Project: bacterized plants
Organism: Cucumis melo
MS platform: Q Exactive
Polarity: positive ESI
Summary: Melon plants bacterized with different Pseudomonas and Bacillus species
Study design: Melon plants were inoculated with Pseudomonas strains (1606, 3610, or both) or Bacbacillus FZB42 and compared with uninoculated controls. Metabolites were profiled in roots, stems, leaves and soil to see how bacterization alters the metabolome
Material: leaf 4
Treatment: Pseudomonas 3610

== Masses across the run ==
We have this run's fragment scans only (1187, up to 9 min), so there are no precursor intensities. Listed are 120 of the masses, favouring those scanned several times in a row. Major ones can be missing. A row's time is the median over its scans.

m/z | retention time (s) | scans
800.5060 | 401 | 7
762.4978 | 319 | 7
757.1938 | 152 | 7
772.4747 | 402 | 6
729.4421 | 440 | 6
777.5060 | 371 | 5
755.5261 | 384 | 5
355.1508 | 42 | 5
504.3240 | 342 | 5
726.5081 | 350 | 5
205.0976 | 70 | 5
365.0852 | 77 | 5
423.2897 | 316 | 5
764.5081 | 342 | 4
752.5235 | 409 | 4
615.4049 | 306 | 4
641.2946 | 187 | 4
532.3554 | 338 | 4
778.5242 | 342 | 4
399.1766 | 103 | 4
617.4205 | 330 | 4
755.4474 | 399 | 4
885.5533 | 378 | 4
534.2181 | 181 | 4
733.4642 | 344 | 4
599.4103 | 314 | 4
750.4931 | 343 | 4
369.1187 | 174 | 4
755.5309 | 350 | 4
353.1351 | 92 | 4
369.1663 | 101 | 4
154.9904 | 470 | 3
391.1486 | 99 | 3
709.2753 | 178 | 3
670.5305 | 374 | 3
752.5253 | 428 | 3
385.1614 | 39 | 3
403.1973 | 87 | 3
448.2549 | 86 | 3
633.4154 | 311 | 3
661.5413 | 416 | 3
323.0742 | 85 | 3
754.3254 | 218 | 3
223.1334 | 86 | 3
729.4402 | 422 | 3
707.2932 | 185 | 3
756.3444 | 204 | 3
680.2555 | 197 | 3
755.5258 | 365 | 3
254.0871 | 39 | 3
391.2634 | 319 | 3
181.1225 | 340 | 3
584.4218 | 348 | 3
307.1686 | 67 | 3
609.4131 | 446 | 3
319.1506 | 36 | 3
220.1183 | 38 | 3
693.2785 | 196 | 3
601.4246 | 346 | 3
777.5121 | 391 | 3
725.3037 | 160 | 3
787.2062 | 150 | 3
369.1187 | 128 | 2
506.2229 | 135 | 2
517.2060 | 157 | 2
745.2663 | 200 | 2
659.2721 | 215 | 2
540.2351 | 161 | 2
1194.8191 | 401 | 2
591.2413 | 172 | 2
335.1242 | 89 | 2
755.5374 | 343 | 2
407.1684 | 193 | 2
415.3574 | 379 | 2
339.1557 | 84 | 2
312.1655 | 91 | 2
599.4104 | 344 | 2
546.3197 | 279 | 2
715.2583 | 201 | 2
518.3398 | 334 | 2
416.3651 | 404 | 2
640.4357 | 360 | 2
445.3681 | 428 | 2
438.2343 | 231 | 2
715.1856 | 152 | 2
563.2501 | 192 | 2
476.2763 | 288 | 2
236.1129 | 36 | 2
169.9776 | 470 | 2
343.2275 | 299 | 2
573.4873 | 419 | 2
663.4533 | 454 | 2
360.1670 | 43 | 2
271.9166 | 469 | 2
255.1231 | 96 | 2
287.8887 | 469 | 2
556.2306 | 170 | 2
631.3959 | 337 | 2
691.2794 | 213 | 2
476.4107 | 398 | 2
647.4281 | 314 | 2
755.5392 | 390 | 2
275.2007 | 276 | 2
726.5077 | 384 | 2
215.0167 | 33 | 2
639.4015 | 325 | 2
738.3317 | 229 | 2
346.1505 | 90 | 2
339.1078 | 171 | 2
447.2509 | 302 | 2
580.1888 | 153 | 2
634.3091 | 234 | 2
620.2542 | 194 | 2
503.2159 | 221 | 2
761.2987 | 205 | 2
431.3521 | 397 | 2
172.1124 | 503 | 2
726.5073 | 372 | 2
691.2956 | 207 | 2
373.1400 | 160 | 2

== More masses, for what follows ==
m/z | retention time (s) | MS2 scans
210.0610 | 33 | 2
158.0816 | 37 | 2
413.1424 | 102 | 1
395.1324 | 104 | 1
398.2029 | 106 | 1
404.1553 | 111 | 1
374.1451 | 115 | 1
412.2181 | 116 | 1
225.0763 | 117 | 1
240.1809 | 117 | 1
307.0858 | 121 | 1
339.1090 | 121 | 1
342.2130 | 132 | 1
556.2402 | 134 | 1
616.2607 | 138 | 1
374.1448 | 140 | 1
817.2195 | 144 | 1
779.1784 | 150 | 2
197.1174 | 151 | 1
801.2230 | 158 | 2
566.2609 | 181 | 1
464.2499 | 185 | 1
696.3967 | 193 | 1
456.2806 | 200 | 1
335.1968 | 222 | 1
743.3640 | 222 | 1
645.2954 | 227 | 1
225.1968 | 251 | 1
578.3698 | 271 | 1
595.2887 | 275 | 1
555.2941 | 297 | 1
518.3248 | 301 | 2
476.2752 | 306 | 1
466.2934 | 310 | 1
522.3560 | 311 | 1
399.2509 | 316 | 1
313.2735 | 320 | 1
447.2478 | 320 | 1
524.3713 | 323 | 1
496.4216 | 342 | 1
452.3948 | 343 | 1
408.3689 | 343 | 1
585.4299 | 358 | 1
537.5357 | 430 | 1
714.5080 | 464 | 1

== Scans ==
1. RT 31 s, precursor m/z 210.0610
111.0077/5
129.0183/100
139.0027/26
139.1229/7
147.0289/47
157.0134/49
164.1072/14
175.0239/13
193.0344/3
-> Assigned ions: 157.0134 C6H5O5+, 147.0289 C5H7O5+, 129.0183 C5H5O4+. Putatively Citric acid (C6H8O7, [M+NH4]+): O=C(O)CC(O)(CC(=O)O)C(=O)O Isomers are not excluded.

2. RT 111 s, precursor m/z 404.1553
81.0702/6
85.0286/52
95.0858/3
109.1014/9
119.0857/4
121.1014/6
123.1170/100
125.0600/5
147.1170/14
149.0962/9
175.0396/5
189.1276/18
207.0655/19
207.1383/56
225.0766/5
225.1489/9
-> Assigned ions: 207.1383 C13H19O2+, 207.0655 C11H11O4+, 189.1276 C13H17O+, 147.1170 C11H15+, 123.1170 C9H15+, 85.0286 C4H5O2+. [M+NH4]+ of C17H22O10; a weak lead is Sinapic acid O-glucoside, COc1cc(C=CC(=O)O)cc(OC)c1OC1OC(CO)C(O)C(O)C1O or something close to it.
Structure candidates for C17H22O10 [M+NH4]+, most likely first: Sinapic acid O-glucoside, COc1cc(C=CC(=O)O)cc(OC)c1OC1OC(CO)C(O)C(O)C1O (25%); Sinapoylhexoside, COc1cc(C=CC(=O)OC2OC(CO)C(O)C(O)C2O)cc(OC)c1O (24%); none of these (51%)

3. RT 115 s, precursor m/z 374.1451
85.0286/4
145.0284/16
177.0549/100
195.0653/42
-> Fragments: 195.0653 C10H11O4+, 177.0549 C10H9O3+, 145.0284 C9H5O2+. [M+NH4]+ of C16H20O9; a weak lead is COc1cc(C=CC(=O)O)ccc1OC1OC(CO)C(O)C(O)C1O or something close to it.

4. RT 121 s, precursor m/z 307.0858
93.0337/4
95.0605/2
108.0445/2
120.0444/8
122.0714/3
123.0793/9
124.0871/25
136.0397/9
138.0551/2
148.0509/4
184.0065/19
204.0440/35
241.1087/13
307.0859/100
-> Assigned ions: 241.1087 C13H13N4O+, 204.0440 C6H10N3O3S+, 184.0065 C7H6NO3S+, 136.0397 C7H6NO2+, 124.0871 C6H10N3+, 120.0444 C7H6NO+. [M+H]+ of C13H14N4O3S, probably Cc1cc(C)nc(NS(=O)(=O)c2ccc(NC=O)cc2)n1.
Structure candidates for C13H14N4O3S [M+H]+, most likely first: Cc1cc(C)nc(NS(=O)(=O)c2ccc(NC=O)cc2)n1 (73%); none of these (27%)

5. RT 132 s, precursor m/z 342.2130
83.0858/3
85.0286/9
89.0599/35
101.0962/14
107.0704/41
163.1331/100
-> Assigned ions: 163.1331 C8H19O3+, 107.0704 C4H11O3+, 101.0962 C6H13O+, 89.0599 C4H9O2+, 85.0286 C4H5O2+. Likely CCCCOCCOCCOC1OC(CO)C(O)C(O)C1O or a close isomer (C14H28O8, [M+NH4]+).

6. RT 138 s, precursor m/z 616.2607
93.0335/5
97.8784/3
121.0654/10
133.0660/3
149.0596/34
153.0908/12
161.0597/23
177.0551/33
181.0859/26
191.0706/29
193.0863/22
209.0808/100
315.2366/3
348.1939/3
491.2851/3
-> Peaks explained: 209.0808 C11H13O4+, 191.0706 C11H11O3+, 177.0551 C10H9O3+, 149.0596 C9H9O2+. [M+NH4]+ of C28H38O14; a weak lead is COc1cc(C=CCO)cc(OC)c1OC(CO)C(O)c1cc(OC)c(OC2OC(CO)C(O)C(O)C2O)c(OC)c1 or something close to it.
Structure candidates for C28H38O14 [M+NH4]+, most likely first: COc1cc(C=CCO)cc(OC)c1OC(CO)C(O)c1cc(OC)c(OC2OC(CO)C(O)C(O)C2O)c(OC)c1 (11%); COc1cc(C(O)C(COC2OC(CO)C(O)C(O)C2O)Oc2c(OC)cc(C=CCO)cc2OC)cc(OC)c1O (9%); COc1cc(C(O)C(CO)Oc2c(OC)cc(C=CCOC3OC(CO)C(O)C(O)C3O)cc2OC)cc(OC)c1O (4%); COc1cc(C(O)C(COC2C(O)OC(CO)C(O)C2O)Oc2c(OC)cc(C=CCO)cc2OC)cc(OC)c1O (3%); none of these (73%)

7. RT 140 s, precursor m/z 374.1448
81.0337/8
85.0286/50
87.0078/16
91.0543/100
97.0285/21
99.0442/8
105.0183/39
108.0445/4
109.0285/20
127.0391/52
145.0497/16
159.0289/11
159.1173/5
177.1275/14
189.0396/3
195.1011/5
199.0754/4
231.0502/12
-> Assigned product ions: 127.0391 C6H7O3+, 91.0543 C7H7+. [M+NH4]+ of C16H20O9; a weak lead is O=C(O)CC(=O)OCC1OC(OCc2ccccc2)C(O)C(O)C1O or something close to it. Class: Organooxygen compounds.

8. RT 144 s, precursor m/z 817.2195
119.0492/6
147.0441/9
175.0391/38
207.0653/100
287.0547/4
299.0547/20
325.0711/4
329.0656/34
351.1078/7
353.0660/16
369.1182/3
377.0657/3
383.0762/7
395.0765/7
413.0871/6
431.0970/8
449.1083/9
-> Assigned ions: 207.0653 C11H11O4+, 175.0391 C10H7O3+. [M+H]+ of C38H40O20; a weak lead is 7-O-(6-sinapoylglucosyl)isoorientin, COc1cc(C=CC(=O)OCC2OC(Oc3cc4oc(-c5ccc(O)c(O)c5)cc(=O)c4c(O)c3C3OC(CO)C(O)C(O)C3O)C(O)C(O)C2O)cc(OC)c1O or something close to it.
Structure candidates for C38H40O20 [M+H]+, most likely first: 7-O-(6-sinapoylglucosyl)isoorientin, COc1cc(C=CC(=O)OCC2OC(Oc3cc4oc(-c5ccc(O)c(O)c5)cc(=O)c4c(O)c3C3OC(CO)C(O)C(O)C3O)C(O)C(O)C2O)cc(OC)c1O (27%); none of these (73%)

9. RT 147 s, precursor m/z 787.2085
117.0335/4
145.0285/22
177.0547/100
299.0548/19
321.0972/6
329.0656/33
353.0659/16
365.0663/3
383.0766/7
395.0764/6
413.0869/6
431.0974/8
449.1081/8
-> Fragments: 431.0974 C21H19O10+, 353.0659 C19H13O7+, 329.0656 C17H13O7+, 299.0548 C16H11O6+, 177.0547 C10H9O3+, 145.0285 C9H5O2+. COc1cc(C=CC(=O)OCC2OC(OC3C(c4c(O)cc5oc(-c6ccc(O)c(O)c6)cc(=O)c5c4O)OC(CO)C(O)C3O)C(O)C(O)C2O)ccc1O or a close isomer (C37H38O19, [M+H]+).
Structure candidates for C37H38O19 [M+H]+, most likely first: COc1cc(C=CC(=O)OCC2OC(OC3C(c4c(O)cc5oc(-c6ccc(O)c(O)c6)cc(=O)c5c4O)OC(CO)C(O)C3O)C(O)C(O)C2O)ccc1O (19%); 7-O-(6-feruoylglucosyl)isoorientin, COc1cc(C=CC(=O)OCC2OC(Oc3cc4oc(-c5ccc(O)c(O)c5)cc(=O)c4c(O)c3C3OC(CO)C(O)C(O)C3O)C(O)C(O)C2O)ccc1O (8%); none of these (73%)

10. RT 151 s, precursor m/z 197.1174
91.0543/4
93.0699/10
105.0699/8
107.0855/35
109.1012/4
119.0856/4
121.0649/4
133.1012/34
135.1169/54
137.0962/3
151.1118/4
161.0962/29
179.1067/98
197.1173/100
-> Fragments: 179.1067 C11H15O2+, 135.1169 C10H15+. Putatively Loliolide (C11H16O3, [M+H]+): CC1(C)CC(O)CC2(C)OC(=O)C=C12

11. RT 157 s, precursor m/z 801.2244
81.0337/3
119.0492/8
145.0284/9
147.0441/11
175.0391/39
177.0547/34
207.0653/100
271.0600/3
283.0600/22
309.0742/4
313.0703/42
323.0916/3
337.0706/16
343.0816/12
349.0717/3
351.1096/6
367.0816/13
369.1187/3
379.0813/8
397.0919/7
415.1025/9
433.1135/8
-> Assigned ions: 313.0703 C17H13O6+, 207.0653 C11H11O4+, 175.0391 C10H7O3+. [M+H]+ of C38H40O19; a weak lead is 6'''-O-Sinapoylsaponarin, COc1cc(C=CC(=O)OCC2OC(Oc3cc4oc(-c5ccc(O)cc5)cc(=O)c4c(O)c3C3OC(CO)C(O)C(O)C3O)C(O)C(O)C2O)cc(OC)c1O or something close to it.
Structure candidates for C38H40O19 [M+H]+, most likely first: 6'''-O-Sinapoylsaponarin, COc1cc(C=CC(=O)OCC2OC(Oc3cc4oc(-c5ccc(O)cc5)cc(=O)c4c(O)c3C3OC(CO)C(O)C(O)C3O)C(O)C(O)C2O)cc(OC)c1O (15%); 2''-O-(6-sinapoylglucosyl)isovitexin, COc1cc(C=CC(=O)OCC2OC(OC3C(c4c(O)cc5oc(-c6ccc(O)cc6)cc(=O)c5c4O)OC(CO)C(O)C3O)C(O)C(O)C2O)cc(OC)c1O (9%); none of these (76%)

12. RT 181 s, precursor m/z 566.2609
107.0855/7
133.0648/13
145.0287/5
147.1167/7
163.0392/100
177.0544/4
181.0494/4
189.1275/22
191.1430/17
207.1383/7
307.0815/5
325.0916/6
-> Peaks explained: 189.1275 C13H17O+, 163.0392 C9H7O3+. [M+NH4]+ of C28H36O11; a weak lead is CC(=O)C=CC1=C(C)C(O)C(OC2OC(COC(=O)C=Cc3ccc(O)c(O)c3)C(O)C(O)C2O)CC1(C)C or something close to it.
Structure candidates for C28H36O11 [M+NH4]+, most likely first: CC(=O)C=CC1=C(C)C(O)C(OC2OC(COC(=O)C=Cc3ccc(O)c(O)c3)C(O)C(O)C2O)CC1(C)C (27%); CC1=CC(=O)CC(C)(C)C1(O)C=CC(C)OC1OC(COC(=O)C=Cc2ccc(O)c(O)c2)C(O)C(O)C1O (25%); none of these (48%)

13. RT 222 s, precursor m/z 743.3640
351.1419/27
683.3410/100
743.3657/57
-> Neutral losses: C2H4O2 to 683.3410. [M+Na]+ of C38H56O13; a weak lead is Cucurbitacin B 2-O-beta-D-glucoside, CC(=O)OC(C)(C)C=CC(=O)C(C)(O)C1C(O)CC2(C)C3CC=C4C(CC(OC5OC(CO)C(O)C(O)C5O)C(=O)C4(C)C)C3(C)C(=O)CC12C or something close to it.

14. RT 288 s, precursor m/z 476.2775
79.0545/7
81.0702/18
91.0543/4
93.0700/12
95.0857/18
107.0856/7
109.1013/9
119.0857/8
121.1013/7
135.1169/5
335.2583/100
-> Fragment formulas: 335.2583 C21H35O3+, 81.0702 C6H9+. Fragments are those of a lysophosphatidylethanolamine. Mass fits LPE 18:3, C23H42NO7P, as [M+H]+.

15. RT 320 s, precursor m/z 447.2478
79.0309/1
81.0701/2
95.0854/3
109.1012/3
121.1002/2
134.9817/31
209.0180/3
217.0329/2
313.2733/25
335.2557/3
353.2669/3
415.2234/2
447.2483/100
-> Assigned ions: 353.2669 C19H38NaO4+, 335.2557 C19H36NaO3+, 313.2733 C19H37O3+, 209.0180 C4H11NaO6P+, 134.9817 CH5NaO4P+, 95.0854 C7H11+. [M+Na]+ of C20H41O7P; a weak lead is CCCCCCCCCCCCCCCC(=O)OCC(O)COP(=O)(O)OC or something close to it.

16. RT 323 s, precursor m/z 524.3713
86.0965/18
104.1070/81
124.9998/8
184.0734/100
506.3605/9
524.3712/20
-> Assigned ions: 184.0734 C5H15NO4P+, 104.1070 C5H14NO+. lysophosphatidylcholine; LPC 18:0; C26H54NO7P; [M+H]+.

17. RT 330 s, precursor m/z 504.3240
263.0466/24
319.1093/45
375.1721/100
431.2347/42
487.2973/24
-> Neutral losses: NH3 to 487.2973. Fragments: 375.1721 C21H28O4P+, 319.1093 C17H20O4P+. [M+NH4]+ of C29H43O4P; best candidate, uncertain: CC(C)(C)c1cc2c(c(C(C)(C)C)c1)OP(=O)(O)Oc1c(cc(C(C)(C)C)cc1C(C)(C)C)C2.
Structure candidates for C29H43O4P [M+NH4]+, most likely first: CC(C)(C)c1cc2c(c(C(C)(C)C)c1)OP(=O)(O)Oc1c(cc(C(C)(C)C)cc1C(C)(C)C)C2 (63%); none of these (37%)

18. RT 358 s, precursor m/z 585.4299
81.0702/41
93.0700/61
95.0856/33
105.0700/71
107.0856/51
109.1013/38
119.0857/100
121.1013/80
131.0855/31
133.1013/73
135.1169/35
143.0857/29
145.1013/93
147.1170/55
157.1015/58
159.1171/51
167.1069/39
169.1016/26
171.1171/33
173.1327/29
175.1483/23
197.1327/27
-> Fragment formulas: 145.1013 C11H13+, 119.0857 C9H11+. Level 3: C40H56O3 | [M+H]+ | Antheraxanthin or isomer | CC(C=CC=C(C)C=CC1=C(C)CC(O)CC1(C)C)=CC=CC=C(C)C=CC=C(C)C=CC12OC1(C)CC(O)CC2(C)C

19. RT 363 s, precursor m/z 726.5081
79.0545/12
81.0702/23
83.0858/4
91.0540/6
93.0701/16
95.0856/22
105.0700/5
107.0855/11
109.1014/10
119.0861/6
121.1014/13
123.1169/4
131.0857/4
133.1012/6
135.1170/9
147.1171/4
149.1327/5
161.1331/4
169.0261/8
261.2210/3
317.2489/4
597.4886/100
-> Assigned product ions: 597.4886 C39H65O4+, 95.0856 C7H11+, 81.0702 C6H9+. [M+NH4]+ of C40H69O8P; a weak lead is CCC=CCC=CCC=CCCCCCCCC(=O)OC(COC(=O)CCCCCCCC=CCC=CCCCCC)COP(=O)(O)OC or something close to it.

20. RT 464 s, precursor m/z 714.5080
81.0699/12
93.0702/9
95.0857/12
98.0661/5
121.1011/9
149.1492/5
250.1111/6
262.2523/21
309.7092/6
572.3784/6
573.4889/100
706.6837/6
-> Peaks explained: 573.4889 C37H65O4+, 262.2523 C18H32N+. Level 3: PE 34:3 | C39H72NO8P | [M+H]+.

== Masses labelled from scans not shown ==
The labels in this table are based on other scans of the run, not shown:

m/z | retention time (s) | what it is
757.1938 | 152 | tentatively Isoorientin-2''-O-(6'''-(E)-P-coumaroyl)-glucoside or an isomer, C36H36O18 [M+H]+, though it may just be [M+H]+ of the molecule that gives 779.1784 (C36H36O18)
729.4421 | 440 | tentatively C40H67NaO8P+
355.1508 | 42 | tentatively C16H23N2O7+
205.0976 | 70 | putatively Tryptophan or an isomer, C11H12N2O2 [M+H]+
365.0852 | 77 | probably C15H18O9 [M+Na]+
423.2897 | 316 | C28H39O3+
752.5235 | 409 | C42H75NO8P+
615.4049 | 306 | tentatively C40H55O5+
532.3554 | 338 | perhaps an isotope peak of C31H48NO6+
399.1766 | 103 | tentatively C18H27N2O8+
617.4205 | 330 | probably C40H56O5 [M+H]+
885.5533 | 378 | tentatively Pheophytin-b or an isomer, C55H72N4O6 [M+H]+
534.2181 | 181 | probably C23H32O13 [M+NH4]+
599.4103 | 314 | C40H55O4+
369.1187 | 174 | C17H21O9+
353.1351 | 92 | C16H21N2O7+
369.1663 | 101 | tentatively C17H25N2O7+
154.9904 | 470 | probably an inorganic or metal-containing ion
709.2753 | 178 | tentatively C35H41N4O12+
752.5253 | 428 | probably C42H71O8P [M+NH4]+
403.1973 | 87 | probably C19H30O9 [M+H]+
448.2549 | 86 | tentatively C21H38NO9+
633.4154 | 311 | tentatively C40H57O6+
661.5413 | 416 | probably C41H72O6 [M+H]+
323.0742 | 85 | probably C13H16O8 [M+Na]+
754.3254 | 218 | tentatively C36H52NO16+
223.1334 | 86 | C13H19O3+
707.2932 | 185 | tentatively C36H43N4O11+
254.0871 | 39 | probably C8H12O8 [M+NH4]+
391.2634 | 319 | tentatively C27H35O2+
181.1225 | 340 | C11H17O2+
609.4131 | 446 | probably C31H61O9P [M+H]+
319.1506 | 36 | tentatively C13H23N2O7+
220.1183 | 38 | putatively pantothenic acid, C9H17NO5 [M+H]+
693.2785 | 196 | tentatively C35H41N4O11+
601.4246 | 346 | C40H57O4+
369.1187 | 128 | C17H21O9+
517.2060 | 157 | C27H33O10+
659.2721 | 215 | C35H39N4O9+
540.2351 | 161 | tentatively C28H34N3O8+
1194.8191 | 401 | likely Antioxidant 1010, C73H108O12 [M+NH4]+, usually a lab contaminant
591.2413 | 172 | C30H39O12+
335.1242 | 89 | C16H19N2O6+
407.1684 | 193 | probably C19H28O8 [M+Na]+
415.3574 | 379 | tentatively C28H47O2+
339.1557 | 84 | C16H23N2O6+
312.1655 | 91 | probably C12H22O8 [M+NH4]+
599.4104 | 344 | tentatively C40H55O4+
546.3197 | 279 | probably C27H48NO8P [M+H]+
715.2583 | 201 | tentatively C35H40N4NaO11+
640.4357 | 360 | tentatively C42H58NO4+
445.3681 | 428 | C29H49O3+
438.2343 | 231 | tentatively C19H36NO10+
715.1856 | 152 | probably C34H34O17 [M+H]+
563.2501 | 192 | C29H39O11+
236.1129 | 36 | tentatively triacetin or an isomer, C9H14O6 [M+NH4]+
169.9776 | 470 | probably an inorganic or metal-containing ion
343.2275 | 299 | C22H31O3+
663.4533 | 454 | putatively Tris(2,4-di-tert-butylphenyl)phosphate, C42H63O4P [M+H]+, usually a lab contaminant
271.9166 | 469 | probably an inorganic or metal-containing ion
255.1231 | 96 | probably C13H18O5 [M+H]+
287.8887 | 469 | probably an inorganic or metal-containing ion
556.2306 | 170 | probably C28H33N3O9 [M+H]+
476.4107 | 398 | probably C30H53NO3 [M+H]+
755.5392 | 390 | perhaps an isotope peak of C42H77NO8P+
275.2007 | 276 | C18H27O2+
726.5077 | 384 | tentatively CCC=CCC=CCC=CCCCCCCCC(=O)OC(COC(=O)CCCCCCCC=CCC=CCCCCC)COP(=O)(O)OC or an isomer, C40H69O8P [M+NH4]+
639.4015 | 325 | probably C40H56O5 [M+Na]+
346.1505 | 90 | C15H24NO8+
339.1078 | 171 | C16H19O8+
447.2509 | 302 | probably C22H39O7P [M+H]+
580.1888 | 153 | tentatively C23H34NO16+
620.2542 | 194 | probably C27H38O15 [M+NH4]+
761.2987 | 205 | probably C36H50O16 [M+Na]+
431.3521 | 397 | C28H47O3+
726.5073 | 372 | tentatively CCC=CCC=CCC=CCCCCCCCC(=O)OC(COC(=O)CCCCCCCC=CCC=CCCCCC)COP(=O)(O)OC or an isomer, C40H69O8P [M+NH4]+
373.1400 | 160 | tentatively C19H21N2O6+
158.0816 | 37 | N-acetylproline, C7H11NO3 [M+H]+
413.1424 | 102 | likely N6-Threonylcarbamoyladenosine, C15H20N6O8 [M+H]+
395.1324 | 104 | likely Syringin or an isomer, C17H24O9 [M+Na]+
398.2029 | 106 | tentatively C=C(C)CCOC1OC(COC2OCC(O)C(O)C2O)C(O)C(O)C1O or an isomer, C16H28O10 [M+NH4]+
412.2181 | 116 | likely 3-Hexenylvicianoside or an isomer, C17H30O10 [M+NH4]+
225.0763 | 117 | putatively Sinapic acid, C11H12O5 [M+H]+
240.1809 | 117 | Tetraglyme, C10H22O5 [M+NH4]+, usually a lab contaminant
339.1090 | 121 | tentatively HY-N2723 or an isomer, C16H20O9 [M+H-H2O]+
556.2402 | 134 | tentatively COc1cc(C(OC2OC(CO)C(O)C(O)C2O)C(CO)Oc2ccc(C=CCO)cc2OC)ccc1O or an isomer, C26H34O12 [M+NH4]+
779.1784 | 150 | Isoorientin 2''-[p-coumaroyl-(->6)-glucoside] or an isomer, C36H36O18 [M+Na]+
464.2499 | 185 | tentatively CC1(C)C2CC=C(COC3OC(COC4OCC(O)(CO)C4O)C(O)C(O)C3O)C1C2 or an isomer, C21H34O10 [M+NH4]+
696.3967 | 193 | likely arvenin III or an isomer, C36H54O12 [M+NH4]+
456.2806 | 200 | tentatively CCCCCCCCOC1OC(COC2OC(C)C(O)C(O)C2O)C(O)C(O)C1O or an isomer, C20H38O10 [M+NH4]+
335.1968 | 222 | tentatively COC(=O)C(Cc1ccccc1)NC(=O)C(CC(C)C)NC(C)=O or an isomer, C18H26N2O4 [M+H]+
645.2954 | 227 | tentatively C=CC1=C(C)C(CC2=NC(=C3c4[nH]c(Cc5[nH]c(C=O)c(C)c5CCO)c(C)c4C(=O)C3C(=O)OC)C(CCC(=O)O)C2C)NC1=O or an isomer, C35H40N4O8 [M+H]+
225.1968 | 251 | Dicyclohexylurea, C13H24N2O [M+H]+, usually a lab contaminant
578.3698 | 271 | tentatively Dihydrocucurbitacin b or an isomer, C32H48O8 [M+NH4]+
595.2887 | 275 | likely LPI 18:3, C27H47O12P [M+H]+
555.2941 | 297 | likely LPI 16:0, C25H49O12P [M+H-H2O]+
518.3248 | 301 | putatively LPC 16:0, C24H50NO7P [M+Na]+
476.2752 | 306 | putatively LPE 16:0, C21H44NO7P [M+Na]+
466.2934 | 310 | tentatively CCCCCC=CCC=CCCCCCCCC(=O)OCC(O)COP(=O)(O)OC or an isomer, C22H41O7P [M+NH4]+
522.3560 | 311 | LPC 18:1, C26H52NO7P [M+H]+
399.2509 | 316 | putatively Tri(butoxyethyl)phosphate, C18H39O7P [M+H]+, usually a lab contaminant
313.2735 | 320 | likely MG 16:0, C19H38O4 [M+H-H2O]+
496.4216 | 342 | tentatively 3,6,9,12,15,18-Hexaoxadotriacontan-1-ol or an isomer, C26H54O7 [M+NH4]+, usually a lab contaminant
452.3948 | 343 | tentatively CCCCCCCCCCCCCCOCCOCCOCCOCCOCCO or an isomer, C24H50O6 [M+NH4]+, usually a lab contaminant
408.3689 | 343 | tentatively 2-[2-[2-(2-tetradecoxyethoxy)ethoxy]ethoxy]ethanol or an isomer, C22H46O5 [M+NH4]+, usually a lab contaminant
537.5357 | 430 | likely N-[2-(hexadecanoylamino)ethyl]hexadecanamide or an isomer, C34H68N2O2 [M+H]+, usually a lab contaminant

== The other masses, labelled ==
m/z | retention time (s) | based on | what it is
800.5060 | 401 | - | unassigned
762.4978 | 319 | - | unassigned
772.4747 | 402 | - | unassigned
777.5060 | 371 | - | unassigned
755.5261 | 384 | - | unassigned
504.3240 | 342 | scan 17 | tentatively CC(C)(C)c1cc2c(c(C(C)(C)C)c1)OP(=O)(O)Oc1c(cc(C(C)(C)C)cc1C(C)(C)C)C2, C29H43O4P [M+NH4]+, usually a lab contaminant
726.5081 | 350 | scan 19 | tentatively CCC=CCC=CCC=CCCCCCCCC(=O)OC(COC(=O)CCCCCCCC=CCC=CCCCCC)COP(=O)(O)OC or an isomer, C40H69O8P [M+NH4]+
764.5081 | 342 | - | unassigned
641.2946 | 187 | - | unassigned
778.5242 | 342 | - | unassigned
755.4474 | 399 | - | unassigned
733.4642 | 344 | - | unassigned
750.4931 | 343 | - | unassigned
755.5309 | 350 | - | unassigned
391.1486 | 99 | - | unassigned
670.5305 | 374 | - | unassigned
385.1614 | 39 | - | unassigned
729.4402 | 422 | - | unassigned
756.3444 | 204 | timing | probably [M+NH4]+ of the molecule that gives 761.2987 (C36H50O16)
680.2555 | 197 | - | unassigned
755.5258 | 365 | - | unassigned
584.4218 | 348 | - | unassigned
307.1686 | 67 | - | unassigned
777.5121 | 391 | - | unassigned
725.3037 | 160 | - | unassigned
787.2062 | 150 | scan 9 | COc1cc(C=CC(=O)OCC2OC(OC3C(c4c(O)cc5oc(-c6ccc(O)c(O)c6)cc(=O)c5c4O)OC(CO)C(O)C3O)C(O)C(O)C2O)ccc1O or an isomer, C37H38O19 [M+H]+
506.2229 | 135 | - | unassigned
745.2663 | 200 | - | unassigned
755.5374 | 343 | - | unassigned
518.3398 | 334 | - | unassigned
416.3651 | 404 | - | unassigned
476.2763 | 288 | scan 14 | LPE 18:3, C23H42NO7P [M+H]+
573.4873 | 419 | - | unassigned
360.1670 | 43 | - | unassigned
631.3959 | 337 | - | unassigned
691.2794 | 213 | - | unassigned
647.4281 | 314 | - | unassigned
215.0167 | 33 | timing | probably [M+Na]+ of the molecule that gives 210.0610 (putatively Citric acid)
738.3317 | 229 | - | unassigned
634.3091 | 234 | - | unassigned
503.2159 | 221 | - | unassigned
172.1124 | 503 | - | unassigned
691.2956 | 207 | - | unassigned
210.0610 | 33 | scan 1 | putatively Citric acid, C6H8O7 [M+NH4]+
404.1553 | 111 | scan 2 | tentatively Sinapic acid O-glucoside or an isomer, C17H22O10 [M+NH4]+
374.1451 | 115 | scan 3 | tentatively COc1cc(C=CC(=O)O)ccc1OC1OC(CO)C(O)C(O)C1O or an isomer, C16H20O9 [M+NH4]+
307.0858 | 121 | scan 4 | likely Cc1cc(C)nc(NS(=O)(=O)c2ccc(NC=O)cc2)n1, C13H14N4O3S [M+H]+
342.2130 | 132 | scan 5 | likely CCCCOCCOCCOC1OC(CO)C(O)C(O)C1O or an isomer, C14H28O8 [M+NH4]+, usually a lab contaminant
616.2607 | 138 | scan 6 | tentatively COc1cc(C=CCO)cc(OC)c1OC(CO)C(O)c1cc(OC)c(OC2OC(CO)C(O)C(O)C2O)c(OC)c1 or an isomer, C28H38O14 [M+NH4]+
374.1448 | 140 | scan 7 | tentatively O=C(O)CC(=O)OCC1OC(OCc2ccccc2)C(O)C(O)C1O or an isomer, C16H20O9 [M+NH4]+
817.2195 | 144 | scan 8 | tentatively 7-O-(6-sinapoylglucosyl)isoorientin or an isomer, C38H40O20 [M+H]+
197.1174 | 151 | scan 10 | putatively Loliolide, C11H16O3 [M+H]+
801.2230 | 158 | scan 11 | tentatively 6'''-O-Sinapoylsaponarin or an isomer, C38H40O19 [M+H]+
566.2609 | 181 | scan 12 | tentatively CC(=O)C=CC1=C(C)C(O)C(OC2OC(COC(=O)C=Cc3ccc(O)c(O)c3)C(O)C(O)C2O)CC1(C)C or an isomer, C28H36O11 [M+NH4]+
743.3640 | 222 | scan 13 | tentatively Cucurbitacin B 2-O-beta-D-glucoside or an isomer, C38H56O13 [M+Na]+
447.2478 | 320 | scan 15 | tentatively CCCCCCCCCCCCCCCC(=O)OCC(O)COP(=O)(O)OC or an isomer, C20H41O7P [M+Na]+
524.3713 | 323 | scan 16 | LPC 18:0, C26H54NO7P [M+H]+
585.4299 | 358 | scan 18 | tentatively Antheraxanthin or an isomer, C40H56O3 [M+H]+
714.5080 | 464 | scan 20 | PE 34:3, C39H72NO8P [M+H]+

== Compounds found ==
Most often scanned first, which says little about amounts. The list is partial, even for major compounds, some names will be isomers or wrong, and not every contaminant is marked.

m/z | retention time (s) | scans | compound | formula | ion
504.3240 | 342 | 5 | tentatively CC(C)(C)c1cc2c(c(C(C)(C)C)c1)OP(=O)(O)Oc1c(cc(C(C)(C)C)cc1C(C)(C)C)C2, usually a lab contaminant | C29H43O4P | [M+NH4]+
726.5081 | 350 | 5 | tentatively CCC=CCC=CCC=CCCCCCCCC(=O)OC(COC(=O)CCCCCCCC=CCC=CCCCCC)COP(=O)(O)OC or an isomer | C40H69O8P | [M+NH4]+
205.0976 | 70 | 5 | putatively Tryptophan or an isomer | C11H12N2O2 | [M+H]+
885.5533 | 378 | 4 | tentatively Pheophytin-b or an isomer | C55H72N4O6 | [M+H]+
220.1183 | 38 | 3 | putatively pantothenic acid | C9H17NO5 | [M+H]+
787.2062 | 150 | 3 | COc1cc(C=CC(=O)OCC2OC(OC3C(c4c(O)cc5oc(-c6ccc(O)c(O)c6)cc(=O)c5c4O)OC(CO)C(O)C3O)C(O)C(O)C2O)ccc1O or an isomer | C37H38O19 | [M+H]+
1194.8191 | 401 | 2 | likely Antioxidant 1010, usually a lab contaminant | C73H108O12 | [M+NH4]+
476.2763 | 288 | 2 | LPE 18:3 | C23H42NO7P | [M+H]+
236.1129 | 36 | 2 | tentatively triacetin or an isomer | C9H14O6 | [M+NH4]+
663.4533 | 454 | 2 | putatively Tris(2,4-di-tert-butylphenyl)phosphate, usually a lab contaminant | C42H63O4P | [M+H]+
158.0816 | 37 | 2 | N-acetylproline | C7H11NO3 | [M+H]+
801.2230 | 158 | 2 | tentatively 6'''-O-Sinapoylsaponarin or an isomer | C38H40O19 | [M+H]+
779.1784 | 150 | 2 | Isoorientin 2''-[p-coumaroyl-(->6)-glucoside] or an isomer | C36H36O18 | [M+Na]+
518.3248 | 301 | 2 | putatively LPC 16:0 | C24H50NO7P | [M+Na]+
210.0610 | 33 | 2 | putatively Citric acid | C6H8O7 | [M+NH4]+
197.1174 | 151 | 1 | putatively Loliolide | C11H16O3 | [M+H]+
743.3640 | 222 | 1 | tentatively Cucurbitacin B 2-O-beta-D-glucoside or an isomer | C38H56O13 | [M+Na]+
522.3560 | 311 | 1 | LPC 18:1 | C26H52NO7P | [M+H]+
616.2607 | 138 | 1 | tentatively COc1cc(C=CCO)cc(OC)c1OC(CO)C(O)c1cc(OC)c(OC2OC(CO)C(O)C(O)C2O)c(OC)c1 or an isomer | C28H38O14 | [M+NH4]+
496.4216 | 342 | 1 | tentatively 3,6,9,12,15,18-Hexaoxadotriacontan-1-ol or an isomer, usually a lab contaminant | C26H54O7 | [M+NH4]+
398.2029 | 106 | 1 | tentatively C=C(C)CCOC1OC(COC2OCC(O)C(O)C2O)C(O)C(O)C1O or an isomer | C16H28O10 | [M+NH4]+
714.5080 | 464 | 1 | PE 34:3 | C39H72NO8P | [M+H]+
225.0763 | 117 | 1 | putatively Sinapic acid | C11H12O5 | [M+H]+
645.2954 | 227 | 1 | tentatively C=CC1=C(C)C(CC2=NC(=C3c4[nH]c(Cc5[nH]c(C=O)c(C)c5CCO)c(C)c4C(=O)C3C(=O)OC)C(CCC(=O)O)C2C)NC1=O or an isomer | C35H40N4O8 | [M+H]+
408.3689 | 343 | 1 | tentatively 2-[2-[2-(2-tetradecoxyethoxy)ethoxy]ethoxy]ethanol or an isomer, usually a lab contaminant | C22H46O5 | [M+NH4]+
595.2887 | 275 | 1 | likely LPI 18:3 | C27H47O12P | [M+H]+
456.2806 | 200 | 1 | tentatively CCCCCCCCOC1OC(COC2OC(C)C(O)C(O)C2O)C(O)C(O)C1O or an isomer | C20H38O10 | [M+NH4]+
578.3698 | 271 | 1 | tentatively Dihydrocucurbitacin b or an isomer | C32H48O8 | [M+NH4]+
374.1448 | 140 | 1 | tentatively O=C(O)CC(=O)OCC1OC(OCc2ccccc2)C(O)C(O)C1O or an isomer | C16H20O9 | [M+NH4]+
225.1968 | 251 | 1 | Dicyclohexylurea, usually a lab contaminant | C13H24N2O | [M+H]+
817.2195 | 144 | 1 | tentatively 7-O-(6-sinapoylglucosyl)isoorientin or an isomer | C38H40O20 | [M+H]+
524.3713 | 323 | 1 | LPC 18:0 | C26H54NO7P | [M+H]+
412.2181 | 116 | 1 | likely 3-Hexenylvicianoside or an isomer | C17H30O10 | [M+NH4]+
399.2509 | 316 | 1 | putatively Tri(butoxyethyl)phosphate, usually a lab contaminant | C18H39O7P | [M+H]+
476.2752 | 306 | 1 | putatively LPE 16:0 | C21H44NO7P | [M+Na]+
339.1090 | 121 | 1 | tentatively HY-N2723 or an isomer | C16H20O9 | [M+H-H2O]+
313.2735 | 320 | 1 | likely MG 16:0 | C19H38O4 | [M+H-H2O]+
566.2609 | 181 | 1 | tentatively CC(=O)C=CC1=C(C)C(O)C(OC2OC(COC(=O)C=Cc3ccc(O)c(O)c3)C(O)C(O)C2O)CC1(C)C or an isomer | C28H36O11 | [M+NH4]+
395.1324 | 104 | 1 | likely Syringin or an isomer | C17H24O9 | [M+Na]+
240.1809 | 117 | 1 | Tetraglyme, usually a lab contaminant | C10H22O5 | [M+NH4]+
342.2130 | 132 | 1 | likely CCCCOCCOCCOC1OC(CO)C(O)C(O)C1O or an isomer, usually a lab contaminant | C14H28O8 | [M+NH4]+
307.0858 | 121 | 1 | likely Cc1cc(C)nc(NS(=O)(=O)c2ccc(NC=O)cc2)n1 | C13H14N4O3S | [M+H]+
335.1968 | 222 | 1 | tentatively COC(=O)C(Cc1ccccc1)NC(=O)C(CC(C)C)NC(C)=O or an isomer | C18H26N2O4 | [M+H]+
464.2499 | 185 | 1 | tentatively CC1(C)C2CC=C(COC3OC(COC4OCC(O)(CO)C4O)C(O)C(O)C3O)C1C2 or an isomer | C21H34O10 | [M+NH4]+
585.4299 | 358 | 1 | tentatively Antheraxanthin or an isomer | C40H56O3 | [M+H]+
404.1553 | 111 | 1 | tentatively Sinapic acid O-glucoside or an isomer | C17H22O10 | [M+NH4]+
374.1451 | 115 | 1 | tentatively COc1cc(C=CC(=O)O)ccc1OC1OC(CO)C(O)C(O)C1O or an isomer | C16H20O9 | [M+NH4]+
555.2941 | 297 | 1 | likely LPI 16:0 | C25H49O12P | [M+H-H2O]+
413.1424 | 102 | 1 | likely N6-Threonylcarbamoyladenosine | C15H20N6O8 | [M+H]+
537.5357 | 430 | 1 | likely N-[2-(hexadecanoylamino)ethyl]hexadecanamide or an isomer, usually a lab contaminant | C34H68N2O2 | [M+H]+
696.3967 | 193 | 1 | likely arvenin III or an isomer | C36H54O12 | [M+NH4]+
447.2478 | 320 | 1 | tentatively CCCCCCCCCCCCCCCC(=O)OCC(O)COP(=O)(O)OC or an isomer | C20H41O7P | [M+Na]+
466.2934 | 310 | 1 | tentatively CCCCCC=CCC=CCCCCCCCC(=O)OCC(O)COP(=O)(O)OC or an isomer | C22H41O7P | [M+NH4]+
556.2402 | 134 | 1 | tentatively COc1cc(C(OC2OC(CO)C(O)C(O)C2O)C(CO)Oc2ccc(C=CCO)cc2OC)ccc1O or an isomer | C26H34O12 | [M+NH4]+
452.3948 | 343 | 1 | tentatively CCCCCCCCCCCCCCOCCOCCOCCOCCOCCO or an isomer, usually a lab contaminant | C24H50O6 | [M+NH4]+